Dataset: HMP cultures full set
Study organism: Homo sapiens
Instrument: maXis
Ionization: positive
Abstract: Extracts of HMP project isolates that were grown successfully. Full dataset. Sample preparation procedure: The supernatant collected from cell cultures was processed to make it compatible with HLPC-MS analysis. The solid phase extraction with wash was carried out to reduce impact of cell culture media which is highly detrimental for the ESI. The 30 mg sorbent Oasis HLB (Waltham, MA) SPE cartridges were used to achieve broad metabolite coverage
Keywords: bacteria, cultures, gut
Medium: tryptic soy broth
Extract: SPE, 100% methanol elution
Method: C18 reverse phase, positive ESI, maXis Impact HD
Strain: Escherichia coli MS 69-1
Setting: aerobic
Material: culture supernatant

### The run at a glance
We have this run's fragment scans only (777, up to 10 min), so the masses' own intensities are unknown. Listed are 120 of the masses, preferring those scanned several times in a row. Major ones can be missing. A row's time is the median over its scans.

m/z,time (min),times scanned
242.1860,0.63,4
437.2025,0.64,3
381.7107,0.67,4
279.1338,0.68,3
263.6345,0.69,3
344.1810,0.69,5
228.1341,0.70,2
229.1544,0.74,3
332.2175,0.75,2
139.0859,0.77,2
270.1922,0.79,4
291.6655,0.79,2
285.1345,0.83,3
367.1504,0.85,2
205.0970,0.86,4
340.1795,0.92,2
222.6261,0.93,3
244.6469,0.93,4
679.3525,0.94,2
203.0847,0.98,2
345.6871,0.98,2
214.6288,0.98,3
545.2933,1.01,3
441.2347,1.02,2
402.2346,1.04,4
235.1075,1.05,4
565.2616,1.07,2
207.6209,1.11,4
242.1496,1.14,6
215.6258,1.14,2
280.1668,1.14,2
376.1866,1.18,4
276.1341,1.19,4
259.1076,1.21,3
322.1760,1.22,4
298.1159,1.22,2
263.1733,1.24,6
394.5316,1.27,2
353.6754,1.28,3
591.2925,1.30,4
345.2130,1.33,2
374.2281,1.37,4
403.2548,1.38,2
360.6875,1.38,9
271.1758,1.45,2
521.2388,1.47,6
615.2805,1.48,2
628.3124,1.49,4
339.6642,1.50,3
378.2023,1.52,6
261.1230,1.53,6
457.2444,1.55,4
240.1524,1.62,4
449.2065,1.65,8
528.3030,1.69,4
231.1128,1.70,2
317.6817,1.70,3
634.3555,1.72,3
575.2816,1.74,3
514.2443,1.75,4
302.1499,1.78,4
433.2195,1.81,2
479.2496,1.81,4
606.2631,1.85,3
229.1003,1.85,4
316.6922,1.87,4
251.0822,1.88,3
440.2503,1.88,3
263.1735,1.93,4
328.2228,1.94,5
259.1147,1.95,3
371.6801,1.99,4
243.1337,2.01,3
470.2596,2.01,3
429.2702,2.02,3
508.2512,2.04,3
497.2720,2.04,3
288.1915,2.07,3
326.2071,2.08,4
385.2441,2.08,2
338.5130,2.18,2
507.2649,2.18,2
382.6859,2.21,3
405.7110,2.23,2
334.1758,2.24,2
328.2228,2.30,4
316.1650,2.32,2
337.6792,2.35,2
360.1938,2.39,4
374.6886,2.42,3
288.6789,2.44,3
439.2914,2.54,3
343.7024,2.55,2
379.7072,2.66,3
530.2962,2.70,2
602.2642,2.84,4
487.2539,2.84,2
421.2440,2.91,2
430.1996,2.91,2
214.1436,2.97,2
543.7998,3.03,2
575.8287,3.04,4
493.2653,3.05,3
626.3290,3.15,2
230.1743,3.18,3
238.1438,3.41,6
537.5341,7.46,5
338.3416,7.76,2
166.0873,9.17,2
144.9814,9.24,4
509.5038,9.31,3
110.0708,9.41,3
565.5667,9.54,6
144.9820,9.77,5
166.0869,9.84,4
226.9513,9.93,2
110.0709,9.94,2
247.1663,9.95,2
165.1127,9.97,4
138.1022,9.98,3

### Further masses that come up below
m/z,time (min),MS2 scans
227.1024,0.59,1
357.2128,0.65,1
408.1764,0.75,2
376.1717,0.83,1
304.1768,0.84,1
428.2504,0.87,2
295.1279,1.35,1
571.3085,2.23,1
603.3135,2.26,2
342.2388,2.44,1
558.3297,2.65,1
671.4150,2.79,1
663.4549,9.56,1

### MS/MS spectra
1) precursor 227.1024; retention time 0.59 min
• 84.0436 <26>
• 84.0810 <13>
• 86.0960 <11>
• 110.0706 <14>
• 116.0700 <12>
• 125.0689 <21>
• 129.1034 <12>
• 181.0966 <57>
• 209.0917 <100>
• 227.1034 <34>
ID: [M+H]+ of C10H14N2O4; a weak lead is Cyclo(Pro-Glu), O=C(O)CCC1NC(=O)C2CCCN2C1=O or something close to it. This scan alone may not settle the call. Confidence 0.66.
Peaks: m/z 84.0436 C4H6NO+ | m/z 84.0810 C5H10N+ | m/z 86.0960 C5H12N+ | m/z 116.0700 C5H10NO2+ | m/z 181.0966 C9H13N2O2+ | m/z 209.0917 C10H13N2O3+ | m/z 227.1034 C10H15N2O4+ (precursor)

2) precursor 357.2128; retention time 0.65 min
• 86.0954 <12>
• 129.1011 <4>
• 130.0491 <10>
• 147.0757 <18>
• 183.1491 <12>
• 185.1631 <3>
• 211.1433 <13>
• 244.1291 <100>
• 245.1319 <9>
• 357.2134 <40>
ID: [M+H]+ of C16H28N4O5; a weak lead is Ile-Pro-Gln, CCC(C)C(N)C(=O)N1CCCC1C(=O)NC(CCC(N)=O)C(=O)O or something close to it. Confidence 0.52.
Peaks: m/z 86.0954 C5H12N+ | m/z 130.0491 C5H8NO3+ | m/z 147.0757 C5H11N2O3+ | m/z 183.1491 C10H19N2O+ | m/z 211.1433 C11H19N2O2+ | m/z 244.1291 C10H18N3O4+ | m/z 357.2134 C16H29N4O5+ (precursor)
Candidates for C16H28N4O5 [M+H]+, with the chance of each: 0.26 Ile-Pro-Gln, CCC(C)C(N)C(=O)N1CCCC1C(=O)NC(CCC(N)=O)C(=O)O | 0.15 Leu-Pro-Gln, CC(C)CC(N)C(=O)N1CCCC1C(=O)NC(CCC(N)=O)C(=O)O | 0.59 not listed

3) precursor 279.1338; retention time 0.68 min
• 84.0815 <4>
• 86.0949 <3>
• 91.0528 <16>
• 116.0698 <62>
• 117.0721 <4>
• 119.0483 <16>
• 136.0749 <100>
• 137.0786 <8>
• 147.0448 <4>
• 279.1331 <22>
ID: C14H18N2O4, seen as [M+H]+. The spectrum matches tyrosyl-proline, NC(Cc1ccc(O)cc1)C(=O)N1CCCC1C(=O)O (MSI level 2). Regioisomers cannot be ruled out by MS2. Class: Carboxylic acids and derivatives.
Peaks: m/z 84.0815 C5H10N+ | m/z 91.0528 C7H7+ benzyl/tropylium | m/z 116.0698 C5H10NO2+ from *N1CCCC1C(=O)O | m/z 119.0483 C8H7O+ | m/z 136.0749 C8H10NO+ tyrosine immonium | m/z 147.0448 C9H7O2+ | m/z 279.1331 C14H19N2O4+ (precursor)

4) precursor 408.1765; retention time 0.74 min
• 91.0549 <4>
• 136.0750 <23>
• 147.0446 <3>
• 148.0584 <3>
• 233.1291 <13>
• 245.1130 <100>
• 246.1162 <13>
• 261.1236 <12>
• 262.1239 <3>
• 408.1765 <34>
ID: Likely Tyr-Pro-Glu, NC(Cc1ccc(O)cc1)C(=O)N1CCCC1C(=O)NC(CCC(=O)O)C(=O)O or a close isomer (C19H25N3O7, [M+H]+). Confidence 0.76. Likely class: Polypeptides.
Peaks: m/z 136.0750 C8H10NO+ | m/z 233.1291 C13H17N2O2+ | m/z 245.1130 C10H17N2O5+ | m/z 261.1236 C14H17N2O3+ | m/z 408.1765 C19H26N3O7+ (precursor)

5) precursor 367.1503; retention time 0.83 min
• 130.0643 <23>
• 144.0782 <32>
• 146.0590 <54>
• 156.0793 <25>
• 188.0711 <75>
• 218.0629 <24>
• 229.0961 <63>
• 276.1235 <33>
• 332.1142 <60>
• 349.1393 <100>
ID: Likely 1-beta-D-Glucopyranosyl-L-tryptophan, NC(Cc1cn(C2OC(CO)C(O)C(O)C2O)c2ccccc12)C(=O)O or a close isomer (C17H22N2O7, [M+H]+). Confidence 0.83.
Peaks: m/z 130.0643 C9H8N+ | m/z 146.0590 C9H8NO+ | m/z 156.0793 C11H10N+ | m/z 188.0711 C11H10NO2+ | m/z 229.0961 C13H13N2O2+ | m/z 276.1235 C15H18NO4+ | m/z 332.1142 C17H18NO6+ | m/z 349.1393 C17H21N2O6+

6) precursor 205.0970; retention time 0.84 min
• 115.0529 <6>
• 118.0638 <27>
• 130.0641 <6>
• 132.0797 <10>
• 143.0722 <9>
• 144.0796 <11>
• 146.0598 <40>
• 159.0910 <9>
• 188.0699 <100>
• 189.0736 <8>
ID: Tryptophan, C11H12N2O2, [M+H]+, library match (level 2). SMILES NC(Cc1c[nH]c2ccccc12)C(=O)O.
Peaks: m/z 115.0529 C9H7+ | m/z 118.0638 C8H8N+ from *c1c[nH]c2ccccc12 | m/z 130.0641 C9H8N+ indolylmethyl (quinolinium) | m/z 132.0797 C9H10N+ from *Cc1c[nH]c2ccccc12 | m/z 144.0796 C10H10N+ | m/z 146.0598 C9H8NO+ | m/z 159.0910 C10H11N2+ tryptophan immonium | m/z 188.0699 C11H10NO2+

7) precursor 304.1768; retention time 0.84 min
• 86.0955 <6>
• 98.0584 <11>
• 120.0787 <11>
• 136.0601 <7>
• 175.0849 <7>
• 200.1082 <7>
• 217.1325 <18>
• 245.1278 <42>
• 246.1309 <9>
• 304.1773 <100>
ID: Likely N=C(N)NCCCC1NC(=O)C(Cc2ccccc2)NC1=O or a close isomer (C15H21N5O2, [M+H]+). Confidence 0.72. Likely class: Carboxylic acids and derivatives.
Peaks: m/z 86.0955 C5H12N+ | m/z 136.0601 C5H6N5+ | m/z 217.1325 C13H17N2O+ | m/z 245.1278 C14H17N2O2+ | m/z 304.1773 C15H22N5O2+ (precursor)

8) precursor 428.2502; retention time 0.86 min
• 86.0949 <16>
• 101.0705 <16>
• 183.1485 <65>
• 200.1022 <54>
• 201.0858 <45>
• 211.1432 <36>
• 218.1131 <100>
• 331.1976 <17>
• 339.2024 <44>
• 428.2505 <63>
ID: [M+H]+ of C19H33N5O6; a weak lead is CC(C)CC(NC(=O)C1CCCN1)C(=O)NC(CCC(N)=O)C(=O)NC(C)C(=O)O or something close to it. Confidence 0.52. Likely class: Polypeptides.
Peaks: m/z 86.0949 C5H12N+ | m/z 101.0705 C4H9N2O+ | m/z 183.1485 C10H19N2O+ | m/z 200.1022 C8H14N3O3+ | m/z 201.0858 C8H13N2O4+ | m/z 211.1432 C11H19N2O2+ | m/z 218.1131 C8H16N3O4+ | m/z 331.1976 C14H27N4O5+ | m/z 339.2024 C16H27N4O4+ | m/z 428.2505 C19H34N5O6+ (precursor)
Candidates for C19H33N5O6 [M+H]+, with the chance of each: 0.32 CC(C)CC(NC(=O)C1CCCN1)C(=O)NC(CCC(N)=O)C(=O)NC(C)C(=O)O | 0.25 CCC(C)C(NC(=O)C1CCCN1)C(=O)NC(CCC(N)=O)C(=O)NC(C)C(=O)O | 0.43 not listed

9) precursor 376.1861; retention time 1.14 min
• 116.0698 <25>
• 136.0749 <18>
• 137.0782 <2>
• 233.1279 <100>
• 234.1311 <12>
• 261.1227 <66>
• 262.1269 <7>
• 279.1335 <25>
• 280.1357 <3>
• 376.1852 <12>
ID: Likely Pro-Tyr-Pro, O=C(NC(Cc1ccc(O)cc1)C(=O)N1CCCC1C(=O)O)C1CCCN1 or a close isomer (C19H25N3O5, [M+H]+). Confidence 0.74.
Peaks: m/z 116.0698 C5H10NO2+ | m/z 136.0749 C8H10NO+ | m/z 233.1279 C13H17N2O2+ | m/z 261.1227 C14H17N2O3+ | m/z 279.1335 C14H19N2O4+ | m/z 376.1852 C19H26N3O5+ (precursor)

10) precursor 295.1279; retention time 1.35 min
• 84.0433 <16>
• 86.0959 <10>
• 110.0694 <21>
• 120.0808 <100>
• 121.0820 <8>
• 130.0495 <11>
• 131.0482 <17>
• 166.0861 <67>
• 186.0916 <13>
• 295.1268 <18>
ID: [M+H]+ of C14H18N2O5; best candidate, uncertain: Glutamylphenylalanine, NC(CCC(=O)NC(Cc1ccccc1)C(=O)O)C(=O)O. Confidence 0.62. Likely class: Carboxylic acids and derivatives.
Peaks: m/z 84.0433 C4H6NO+ | m/z 86.0959 C5H12N+ | m/z 120.0808 C8H10N+ | m/z 130.0495 C5H8NO3+ | m/z 131.0482 C9H7O+ | m/z 166.0861 C9H12NO2+ | m/z 186.0916 C12H12NO+ | m/z 295.1268 C14H19N2O5+ (precursor)
Candidates for C14H18N2O5 [M+H]+, with the chance of each: 0.62 Glutamylphenylalanine, NC(CCC(=O)NC(Cc1ccccc1)C(=O)O)C(=O)O | 0.38 not listed

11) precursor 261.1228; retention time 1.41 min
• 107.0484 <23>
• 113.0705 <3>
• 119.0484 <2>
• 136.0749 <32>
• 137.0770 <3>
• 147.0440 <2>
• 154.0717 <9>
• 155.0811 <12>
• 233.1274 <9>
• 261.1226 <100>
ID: Formula C14H16N2O3, ion [M+H]+. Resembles cyclo(tyrosyl-prolyl) (O=C1C(Cc2ccc(O)cc2)N=C(O)C2CCCN12) but not peak for peak; possibly an isomer. (Organic acids and derivatives > Carboxylic acids and derivatives).
Peaks: m/z 107.0484 C7H7O+ | m/z 113.0705 C5H9N2O+ | m/z 119.0484 C8H7O+ | m/z 136.0749 C8H10NO+ | m/z 147.0440 C9H7O2+ | m/z 155.0811 C7H11N2O2+ | m/z 233.1274 C13H17N2O2+ | m/z 261.1226 C14H17N2O3+ (precursor)

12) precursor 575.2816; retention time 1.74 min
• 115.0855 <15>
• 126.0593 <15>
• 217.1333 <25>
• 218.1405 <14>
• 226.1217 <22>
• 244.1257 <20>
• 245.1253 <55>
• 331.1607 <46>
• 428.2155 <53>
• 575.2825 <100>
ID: Likely NC(=O)CCC(NC(=O)C1CCCN1C(=O)C1CCCN1C(=O)C(N)Cc1ccccc1)C(=O)NC(CO)C(=O)O or a close isomer (C27H38N6O8, [M+H]+). Confidence 0.74. Likely class: Polypeptides. This scan alone may not settle the call.
Peaks: m/z 115.0855 C5H11N2O+ | m/z 217.1333 C13H17N2O+ | m/z 218.1405 C11H16N5+ | m/z 226.1217 C15H16NO+ | m/z 244.1257 C5H18N5O6+ | m/z 331.1607 C13H23N4O6+

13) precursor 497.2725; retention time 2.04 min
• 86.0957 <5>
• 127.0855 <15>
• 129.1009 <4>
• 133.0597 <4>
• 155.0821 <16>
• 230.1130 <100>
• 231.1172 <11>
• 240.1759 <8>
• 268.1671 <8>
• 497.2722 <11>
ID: [M+H]+ of C22H36N6O7; a weak lead is CCC(C)C(NC(=O)C1CCCN1C(=O)CN)C(=O)N1CCCC1C(=O)NC(CC(N)=O)C(=O)O or something close to it. Confidence 0.52. Likely class: Polypeptides.
Peaks: m/z 86.0957 C5H12N+ | m/z 127.0855 C6H11N2O+ | m/z 129.1009 C6H13N2O+ | m/z 155.0821 C7H11N2O2+ | m/z 230.1130 C9H16N3O4+ | m/z 497.2722 C22H37N6O7+ (precursor)

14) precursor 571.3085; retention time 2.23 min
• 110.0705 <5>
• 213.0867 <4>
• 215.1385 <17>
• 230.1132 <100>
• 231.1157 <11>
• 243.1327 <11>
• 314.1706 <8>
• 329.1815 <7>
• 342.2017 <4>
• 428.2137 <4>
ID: [M+H]+ of C25H42N6O9; a weak lead is CCC(C)C(NC(=O)C(N)CCC(=O)O)C(=O)NC(C(=O)N1CCCC1C(=O)NC(CC(N)=O)C(=O)O)C(C)C or something close to it. Confidence 0.51.
Peaks: m/z 110.0705 C5H8N3+ | m/z 215.1385 C10H19N2O3+ | m/z 230.1132 C9H16N3O4+ | m/z 314.1706 C14H24N3O5+ | m/z 342.2017 C16H28N3O5+
Candidates for C25H42N6O9 [M+H]+, with the chance of each: 0.13 CCC(C)C(NC(=O)C(N)CCC(=O)O)C(=O)NC(C(=O)N1CCCC1C(=O)NC(CC(N)=O)C(=O)O)C(C)C | 0.87 not listed

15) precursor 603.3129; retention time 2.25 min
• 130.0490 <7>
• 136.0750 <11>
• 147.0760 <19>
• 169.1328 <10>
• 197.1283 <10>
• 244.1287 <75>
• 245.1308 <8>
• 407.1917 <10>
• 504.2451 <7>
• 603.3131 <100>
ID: Likely CC(C)C(N)C(=O)N1CCCC1C(=O)NC(Cc1ccc(O)cc1)C(=O)N1CCCC1C(=O)NC(CCC(N)=O)C(=O)O or a close isomer (C29H42N6O8, [M+H]+). Confidence 0.78. Likely class: Polypeptides.
Peaks: m/z 130.0490 C5H8NO3+ | m/z 136.0750 C8H10NO+ | m/z 147.0760 C5H11N2O3+ | m/z 169.1328 C9H17N2O+ | m/z 197.1283 C10H17N2O2+ | m/z 244.1287 C10H18N3O4+ | m/z 407.1917 C19H27N4O6+ | m/z 504.2451 C24H34N5O7+ | m/z 603.3131 C29H43N6O8+ (precursor)

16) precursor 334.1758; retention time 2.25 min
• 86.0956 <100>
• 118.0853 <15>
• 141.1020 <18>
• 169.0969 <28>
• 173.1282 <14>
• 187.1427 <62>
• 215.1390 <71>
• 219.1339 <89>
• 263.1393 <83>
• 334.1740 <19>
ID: Likely Ala-Pro-Phe, CC(N)C(=O)N1CCCC1C(=O)NC(Cc1ccccc1)C(=O)O or a close isomer (C17H23N3O4, [M+H]+). Confidence 0.71.
Peaks: m/z 86.0956 C5H12N+ | m/z 118.0853 C5H12NO2+ | m/z 141.1020 C7H13N2O+ | m/z 169.0969 C8H13N2O2+ | m/z 173.1282 C8H17N2O2+ | m/z 187.1427 C9H19N2O2+ | m/z 215.1390 C10H19N2O3+ | m/z 219.1339 C9H19N2O4+ | m/z 263.1393 C14H19N2O3+ | m/z 334.1740 C17H24N3O4+ (precursor)

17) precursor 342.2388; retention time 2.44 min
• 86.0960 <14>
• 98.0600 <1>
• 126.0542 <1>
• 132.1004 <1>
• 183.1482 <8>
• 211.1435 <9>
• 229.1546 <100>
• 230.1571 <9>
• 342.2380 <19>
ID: Putatively diprotin A (C17H31N3O4, [M+H]+): CCC(C)C(N)C(=O)N1CCCC1C(=O)NC(C(=O)O)C(C)CC A positional isomer or stereoisomer could give the same spectrum.
Peaks: m/z 86.0960 C5H12N+ | m/z 98.0600 C5H8NO+ | m/z 126.0542 C6H8NO2+ | m/z 132.1004 C6H14NO2+ | m/z 183.1482 C10H19N2O+ | m/z 211.1435 C11H19N2O2+ | m/z 229.1546 C11H21N2O3+ | m/z 342.2380 C17H32N3O4+ (precursor)

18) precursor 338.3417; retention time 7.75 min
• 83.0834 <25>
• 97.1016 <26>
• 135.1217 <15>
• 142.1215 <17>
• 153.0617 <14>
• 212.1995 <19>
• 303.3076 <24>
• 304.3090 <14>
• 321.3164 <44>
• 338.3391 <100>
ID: Likely the lipid FA 22:1 amide (C22H43NO, [M+H]+).

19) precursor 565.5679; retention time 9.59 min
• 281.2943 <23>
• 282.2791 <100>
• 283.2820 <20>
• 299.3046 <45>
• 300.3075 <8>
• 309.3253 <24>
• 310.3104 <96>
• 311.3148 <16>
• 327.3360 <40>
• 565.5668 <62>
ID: Likely N-[2-(hexadecanoylamino)ethyl]octadecanamide, CCCCCCCCCCCCCCCCCC(=O)NCCNC(=O)CCCCCCCCCCCCCCC or a close isomer (C36H72N2O2, [M+H]+). Confidence 0.73. Likely class: Fatty Acyls.
Peaks: m/z 281.2943 C18H37N2+ | m/z 282.2791 C18H36NO+ | m/z 299.3046 C18H39N2O+ | m/z 309.3253 C20H41N2+ | m/z 310.3104 C20H40NO+ | m/z 327.3360 C20H43N2O+ | m/z 565.5668 C36H73N2O2+ (precursor)

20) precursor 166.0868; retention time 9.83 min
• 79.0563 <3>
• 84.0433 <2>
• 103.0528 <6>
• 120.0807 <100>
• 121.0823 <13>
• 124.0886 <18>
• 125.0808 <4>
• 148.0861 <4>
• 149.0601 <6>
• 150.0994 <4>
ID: Likely Phenylalanine, NC(Cc1ccccc1)C(=O)O (C9H11NO2, [M+H]+). Confidence 0.88. Likely class: Carboxylic acids and derivatives.
Peaks: m/z 103.0528 C8H7+ | m/z 120.0807 C8H10N+ phenylalanine immonium | m/z 149.0601 C9H9O2+
Candidates for C9H11NO2 [M+H]+, with the chance of each: 0.88 Phenylalanine, NC(Cc1ccccc1)C(=O)O | 0.12 not listed

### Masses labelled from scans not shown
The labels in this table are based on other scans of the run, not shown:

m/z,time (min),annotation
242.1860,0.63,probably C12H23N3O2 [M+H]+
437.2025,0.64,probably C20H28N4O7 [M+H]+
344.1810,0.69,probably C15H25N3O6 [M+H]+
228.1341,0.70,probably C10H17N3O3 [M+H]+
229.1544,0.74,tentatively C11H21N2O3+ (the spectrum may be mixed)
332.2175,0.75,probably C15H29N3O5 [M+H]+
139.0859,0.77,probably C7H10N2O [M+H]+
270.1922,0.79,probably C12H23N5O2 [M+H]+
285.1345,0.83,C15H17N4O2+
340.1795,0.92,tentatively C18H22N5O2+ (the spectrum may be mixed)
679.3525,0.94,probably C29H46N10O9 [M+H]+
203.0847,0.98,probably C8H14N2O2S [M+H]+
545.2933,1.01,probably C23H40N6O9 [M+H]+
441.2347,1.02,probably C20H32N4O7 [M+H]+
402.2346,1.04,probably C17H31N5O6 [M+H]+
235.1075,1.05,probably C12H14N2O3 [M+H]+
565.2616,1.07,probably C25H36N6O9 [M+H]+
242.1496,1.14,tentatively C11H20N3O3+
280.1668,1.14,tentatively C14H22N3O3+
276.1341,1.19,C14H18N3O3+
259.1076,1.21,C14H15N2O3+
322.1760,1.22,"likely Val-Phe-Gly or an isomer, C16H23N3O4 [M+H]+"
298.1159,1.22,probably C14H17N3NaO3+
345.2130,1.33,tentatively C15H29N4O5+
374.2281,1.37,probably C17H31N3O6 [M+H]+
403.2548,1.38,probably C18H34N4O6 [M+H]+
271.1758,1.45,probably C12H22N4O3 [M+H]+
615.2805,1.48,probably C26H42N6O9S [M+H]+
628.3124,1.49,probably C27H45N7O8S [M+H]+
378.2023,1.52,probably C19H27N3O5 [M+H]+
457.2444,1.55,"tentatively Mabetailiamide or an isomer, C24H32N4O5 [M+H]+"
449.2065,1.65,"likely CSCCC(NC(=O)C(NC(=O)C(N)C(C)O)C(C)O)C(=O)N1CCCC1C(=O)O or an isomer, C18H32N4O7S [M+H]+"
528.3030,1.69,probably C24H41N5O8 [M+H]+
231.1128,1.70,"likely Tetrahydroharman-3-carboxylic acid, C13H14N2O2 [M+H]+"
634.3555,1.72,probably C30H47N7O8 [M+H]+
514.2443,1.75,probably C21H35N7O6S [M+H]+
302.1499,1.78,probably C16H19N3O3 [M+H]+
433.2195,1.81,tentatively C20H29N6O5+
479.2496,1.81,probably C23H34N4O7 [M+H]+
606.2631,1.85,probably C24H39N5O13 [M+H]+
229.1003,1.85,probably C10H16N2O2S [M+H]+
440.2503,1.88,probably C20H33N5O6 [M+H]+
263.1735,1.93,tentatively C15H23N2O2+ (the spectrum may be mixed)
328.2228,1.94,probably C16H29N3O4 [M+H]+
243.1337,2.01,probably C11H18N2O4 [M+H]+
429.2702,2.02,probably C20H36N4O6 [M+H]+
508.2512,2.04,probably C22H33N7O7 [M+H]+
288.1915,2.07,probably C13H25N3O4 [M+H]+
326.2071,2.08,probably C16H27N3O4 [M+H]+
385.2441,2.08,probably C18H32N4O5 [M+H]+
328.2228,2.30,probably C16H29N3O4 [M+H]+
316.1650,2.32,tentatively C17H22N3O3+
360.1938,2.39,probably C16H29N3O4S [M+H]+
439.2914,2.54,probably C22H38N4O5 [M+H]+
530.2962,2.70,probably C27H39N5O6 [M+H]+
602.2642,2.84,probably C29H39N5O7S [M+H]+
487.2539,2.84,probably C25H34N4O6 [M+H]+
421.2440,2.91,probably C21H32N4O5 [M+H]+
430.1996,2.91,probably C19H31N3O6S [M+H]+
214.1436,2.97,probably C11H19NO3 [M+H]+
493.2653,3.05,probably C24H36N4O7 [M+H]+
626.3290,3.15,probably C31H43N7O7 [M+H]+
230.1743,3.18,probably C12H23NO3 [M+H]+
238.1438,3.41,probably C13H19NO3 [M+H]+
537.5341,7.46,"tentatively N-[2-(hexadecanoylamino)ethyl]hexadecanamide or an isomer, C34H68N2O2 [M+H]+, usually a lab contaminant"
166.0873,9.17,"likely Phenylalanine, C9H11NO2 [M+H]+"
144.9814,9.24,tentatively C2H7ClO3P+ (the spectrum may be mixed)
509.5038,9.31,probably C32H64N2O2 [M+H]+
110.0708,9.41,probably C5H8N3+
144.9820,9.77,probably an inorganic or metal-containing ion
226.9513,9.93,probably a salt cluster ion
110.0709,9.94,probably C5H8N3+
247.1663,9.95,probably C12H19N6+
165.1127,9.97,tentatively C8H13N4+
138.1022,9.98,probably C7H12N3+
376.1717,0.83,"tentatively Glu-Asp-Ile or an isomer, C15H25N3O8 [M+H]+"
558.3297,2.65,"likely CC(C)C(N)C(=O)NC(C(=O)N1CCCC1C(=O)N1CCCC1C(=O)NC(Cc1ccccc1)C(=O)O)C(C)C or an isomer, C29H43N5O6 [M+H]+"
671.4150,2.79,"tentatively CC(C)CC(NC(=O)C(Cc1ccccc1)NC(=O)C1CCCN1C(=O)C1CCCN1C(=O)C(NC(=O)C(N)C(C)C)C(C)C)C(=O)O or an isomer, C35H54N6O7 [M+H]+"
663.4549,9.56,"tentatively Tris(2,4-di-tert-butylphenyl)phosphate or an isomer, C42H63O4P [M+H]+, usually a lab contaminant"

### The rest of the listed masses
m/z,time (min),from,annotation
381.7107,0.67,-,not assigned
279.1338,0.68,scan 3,"putatively tyrosyl-proline, C14H18N2O4 [M+H]+"
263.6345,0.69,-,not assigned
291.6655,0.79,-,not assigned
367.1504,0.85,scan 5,"likely 1-beta-D-Glucopyranosyl-L-tryptophan or an isomer, C17H22N2O7 [M+H]+"
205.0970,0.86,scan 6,"putatively Tryptophan, C11H12N2O2 [M+H]+"
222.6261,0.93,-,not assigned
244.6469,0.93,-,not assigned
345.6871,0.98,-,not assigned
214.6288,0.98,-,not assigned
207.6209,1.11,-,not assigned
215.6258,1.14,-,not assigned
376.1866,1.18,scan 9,"likely Pro-Tyr-Pro or an isomer, C19H25N3O5 [M+H]+"
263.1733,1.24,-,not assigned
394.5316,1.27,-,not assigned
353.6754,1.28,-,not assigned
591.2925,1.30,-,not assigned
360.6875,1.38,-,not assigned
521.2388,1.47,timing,probably [2M+H]+ of the molecule that gives 261.1230 (tentatively cyclo(tyrosyl-prolyl) or an isomer)
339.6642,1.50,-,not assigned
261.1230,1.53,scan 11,"tentatively cyclo(tyrosyl-prolyl) or an isomer, C14H16N2O3 [M+H]+"
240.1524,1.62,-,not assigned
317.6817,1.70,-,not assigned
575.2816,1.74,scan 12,"likely NC(=O)CCC(NC(=O)C1CCCN1C(=O)C1CCCN1C(=O)C(N)Cc1ccccc1)C(=O)NC(CO)C(=O)O or an isomer, C27H38N6O8 [M+H]+"
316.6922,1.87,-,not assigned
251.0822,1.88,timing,probably [M+Na]+ of the molecule that gives 229.1003 (C10H16N2O2S)
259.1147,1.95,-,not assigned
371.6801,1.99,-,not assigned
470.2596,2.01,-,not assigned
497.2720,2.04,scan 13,"tentatively CCC(C)C(NC(=O)C1CCCN1C(=O)CN)C(=O)N1CCCC1C(=O)NC(CC(N)=O)C(=O)O or an isomer, C22H36N6O7 [M+H]+"
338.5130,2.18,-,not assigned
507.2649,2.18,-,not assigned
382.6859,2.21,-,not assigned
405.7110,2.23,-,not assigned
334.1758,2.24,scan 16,"likely Ala-Pro-Phe or an isomer, C17H23N3O4 [M+H]+"
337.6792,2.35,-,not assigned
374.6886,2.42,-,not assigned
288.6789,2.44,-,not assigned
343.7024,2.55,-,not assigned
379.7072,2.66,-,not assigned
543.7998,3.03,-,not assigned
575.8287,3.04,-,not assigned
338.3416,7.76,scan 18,"likely FA 22:1 amide, C22H43NO [M+H]+, usually a lab contaminant"
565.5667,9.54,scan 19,"likely N-[2-(hexadecanoylamino)ethyl]octadecanamide or an isomer, C36H72N2O2 [M+H]+, usually a lab contaminant"
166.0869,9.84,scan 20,"likely Phenylalanine, C9H11NO2 [M+H]+"
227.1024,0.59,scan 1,"tentatively Cyclo(Pro-Glu) or an isomer, C10H14N2O4 [M+H]+"
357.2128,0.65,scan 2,"tentatively Ile-Pro-Gln or an isomer, C16H28N4O5 [M+H]+"
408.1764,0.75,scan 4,"likely Tyr-Pro-Glu or an isomer, C19H25N3O7 [M+H]+"
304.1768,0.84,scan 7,"likely N=C(N)NCCCC1NC(=O)C(Cc2ccccc2)NC1=O or an isomer, C15H21N5O2 [M+H]+"
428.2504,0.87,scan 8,"tentatively CC(C)CC(NC(=O)C1CCCN1)C(=O)NC(CCC(N)=O)C(=O)NC(C)C(=O)O or an isomer, C19H33N5O6 [M+H]+"
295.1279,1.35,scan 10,"tentatively Glutamylphenylalanine, C14H18N2O5 [M+H]+"
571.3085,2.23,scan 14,"tentatively CCC(C)C(NC(=O)C(N)CCC(=O)O)C(=O)NC(C(=O)N1CCCC1C(=O)NC(CC(N)=O)C(=O)O)C(C)C or an isomer, C25H42N6O9 [M+H]+"
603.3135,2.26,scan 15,"likely CC(C)C(N)C(=O)N1CCCC1C(=O)NC(Cc1ccc(O)cc1)C(=O)N1CCCC1C(=O)NC(CCC(N)=O)C(=O)O or an isomer, C29H42N6O8 [M+H]+"
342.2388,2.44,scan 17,"putatively diprotin A or an isomer, C17H31N3O4 [M+H]+"

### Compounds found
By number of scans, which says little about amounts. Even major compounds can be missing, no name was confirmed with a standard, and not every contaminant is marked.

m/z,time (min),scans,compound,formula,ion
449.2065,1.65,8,likely CSCCC(NC(=O)C(NC(=O)C(N)C(C)O)C(C)O)C(=O)N1CCCC1C(=O)O or an isomer,C18H32N4O7S,[M+H]+
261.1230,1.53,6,tentatively cyclo(tyrosyl-prolyl) or an isomer,C14H16N2O3,[M+H]+
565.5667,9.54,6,"likely N-[2-(hexadecanoylamino)ethyl]octadecanamide or an isomer, usually a lab contaminant",C36H72N2O2,[M+H]+
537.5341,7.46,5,"tentatively N-[2-(hexadecanoylamino)ethyl]hexadecanamide or an isomer, usually a lab contaminant",C34H68N2O2,[M+H]+
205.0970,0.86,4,putatively Tryptophan,C11H12N2O2,[M+H]+
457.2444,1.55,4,tentatively Mabetailiamide or an isomer,C24H32N4O5,[M+H]+
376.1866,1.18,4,likely Pro-Tyr-Pro or an isomer,C19H25N3O5,[M+H]+
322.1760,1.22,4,likely Val-Phe-Gly or an isomer,C16H23N3O4,[M+H]+
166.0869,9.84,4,likely Phenylalanine,C9H11NO2,[M+H]+
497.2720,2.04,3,tentatively CCC(C)C(NC(=O)C1CCCN1C(=O)CN)C(=O)N1CCCC1C(=O)NC(CC(N)=O)C(=O)O or an isomer,C22H36N6O7,[M+H]+
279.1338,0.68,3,putatively tyrosyl-proline,C14H18N2O4,[M+H]+
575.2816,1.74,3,likely NC(=O)CCC(NC(=O)C1CCCN1C(=O)C1CCCN1C(=O)C(N)Cc1ccccc1)C(=O)NC(CO)C(=O)O or an isomer,C27H38N6O8,[M+H]+
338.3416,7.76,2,"likely FA 22:1 amide, usually a lab contaminant",C22H43NO,[M+H]+
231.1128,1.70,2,likely Tetrahydroharman-3-carboxylic acid,C13H14N2O2,[M+H]+
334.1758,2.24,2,likely Ala-Pro-Phe or an isomer,C17H23N3O4,[M+H]+
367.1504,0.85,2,likely 1-beta-D-Glucopyranosyl-L-tryptophan or an isomer,C17H22N2O7,[M+H]+
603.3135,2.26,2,likely CC(C)C(N)C(=O)N1CCCC1C(=O)NC(Cc1ccc(O)cc1)C(=O)N1CCCC1C(=O)NC(CCC(N)=O)C(=O)O or an isomer,C29H42N6O8,[M+H]+
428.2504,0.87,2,tentatively CC(C)CC(NC(=O)C1CCCN1)C(=O)NC(CCC(N)=O)C(=O)NC(C)C(=O)O or an isomer,C19H33N5O6,[M+H]+
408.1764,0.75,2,likely Tyr-Pro-Glu or an isomer,C19H25N3O7,[M+H]+
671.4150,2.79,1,tentatively CC(C)CC(NC(=O)C(Cc1ccccc1)NC(=O)C1CCCN1C(=O)C1CCCN1C(=O)C(NC(=O)C(N)C(C)C)C(C)C)C(=O)O or an isomer,C35H54N6O7,[M+H]+
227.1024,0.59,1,tentatively Cyclo(Pro-Glu) or an isomer,C10H14N2O4,[M+H]+
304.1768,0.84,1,likely N=C(N)NCCCC1NC(=O)C(Cc2ccccc2)NC1=O or an isomer,C15H21N5O2,[M+H]+
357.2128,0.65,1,tentatively Ile-Pro-Gln or an isomer,C16H28N4O5,[M+H]+
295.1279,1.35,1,tentatively Glutamylphenylalanine,C14H18N2O5,[M+H]+
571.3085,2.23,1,tentatively CCC(C)C(NC(=O)C(N)CCC(=O)O)C(=O)NC(C(=O)N1CCCC1C(=O)NC(CC(N)=O)C(=O)O)C(C)C or an isomer,C25H42N6O9,[M+H]+
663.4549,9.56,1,"tentatively Tris(2,4-di-tert-butylphenyl)phosphate or an isomer, usually a lab contaminant",C42H63O4P,[M+H]+
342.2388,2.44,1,putatively diprotin A or an isomer,C17H31N3O4,[M+H]+
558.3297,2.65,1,likely CC(C)C(N)C(=O)NC(C(=O)N1CCCC1C(=O)N1CCCC1C(=O)NC(Cc1ccccc1)C(=O)O)C(C)C or an isomer,C29H43N5O6,[M+H]+
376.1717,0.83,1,tentatively Glu-Asp-Ile or an isomer,C15H25N3O8,[M+H]+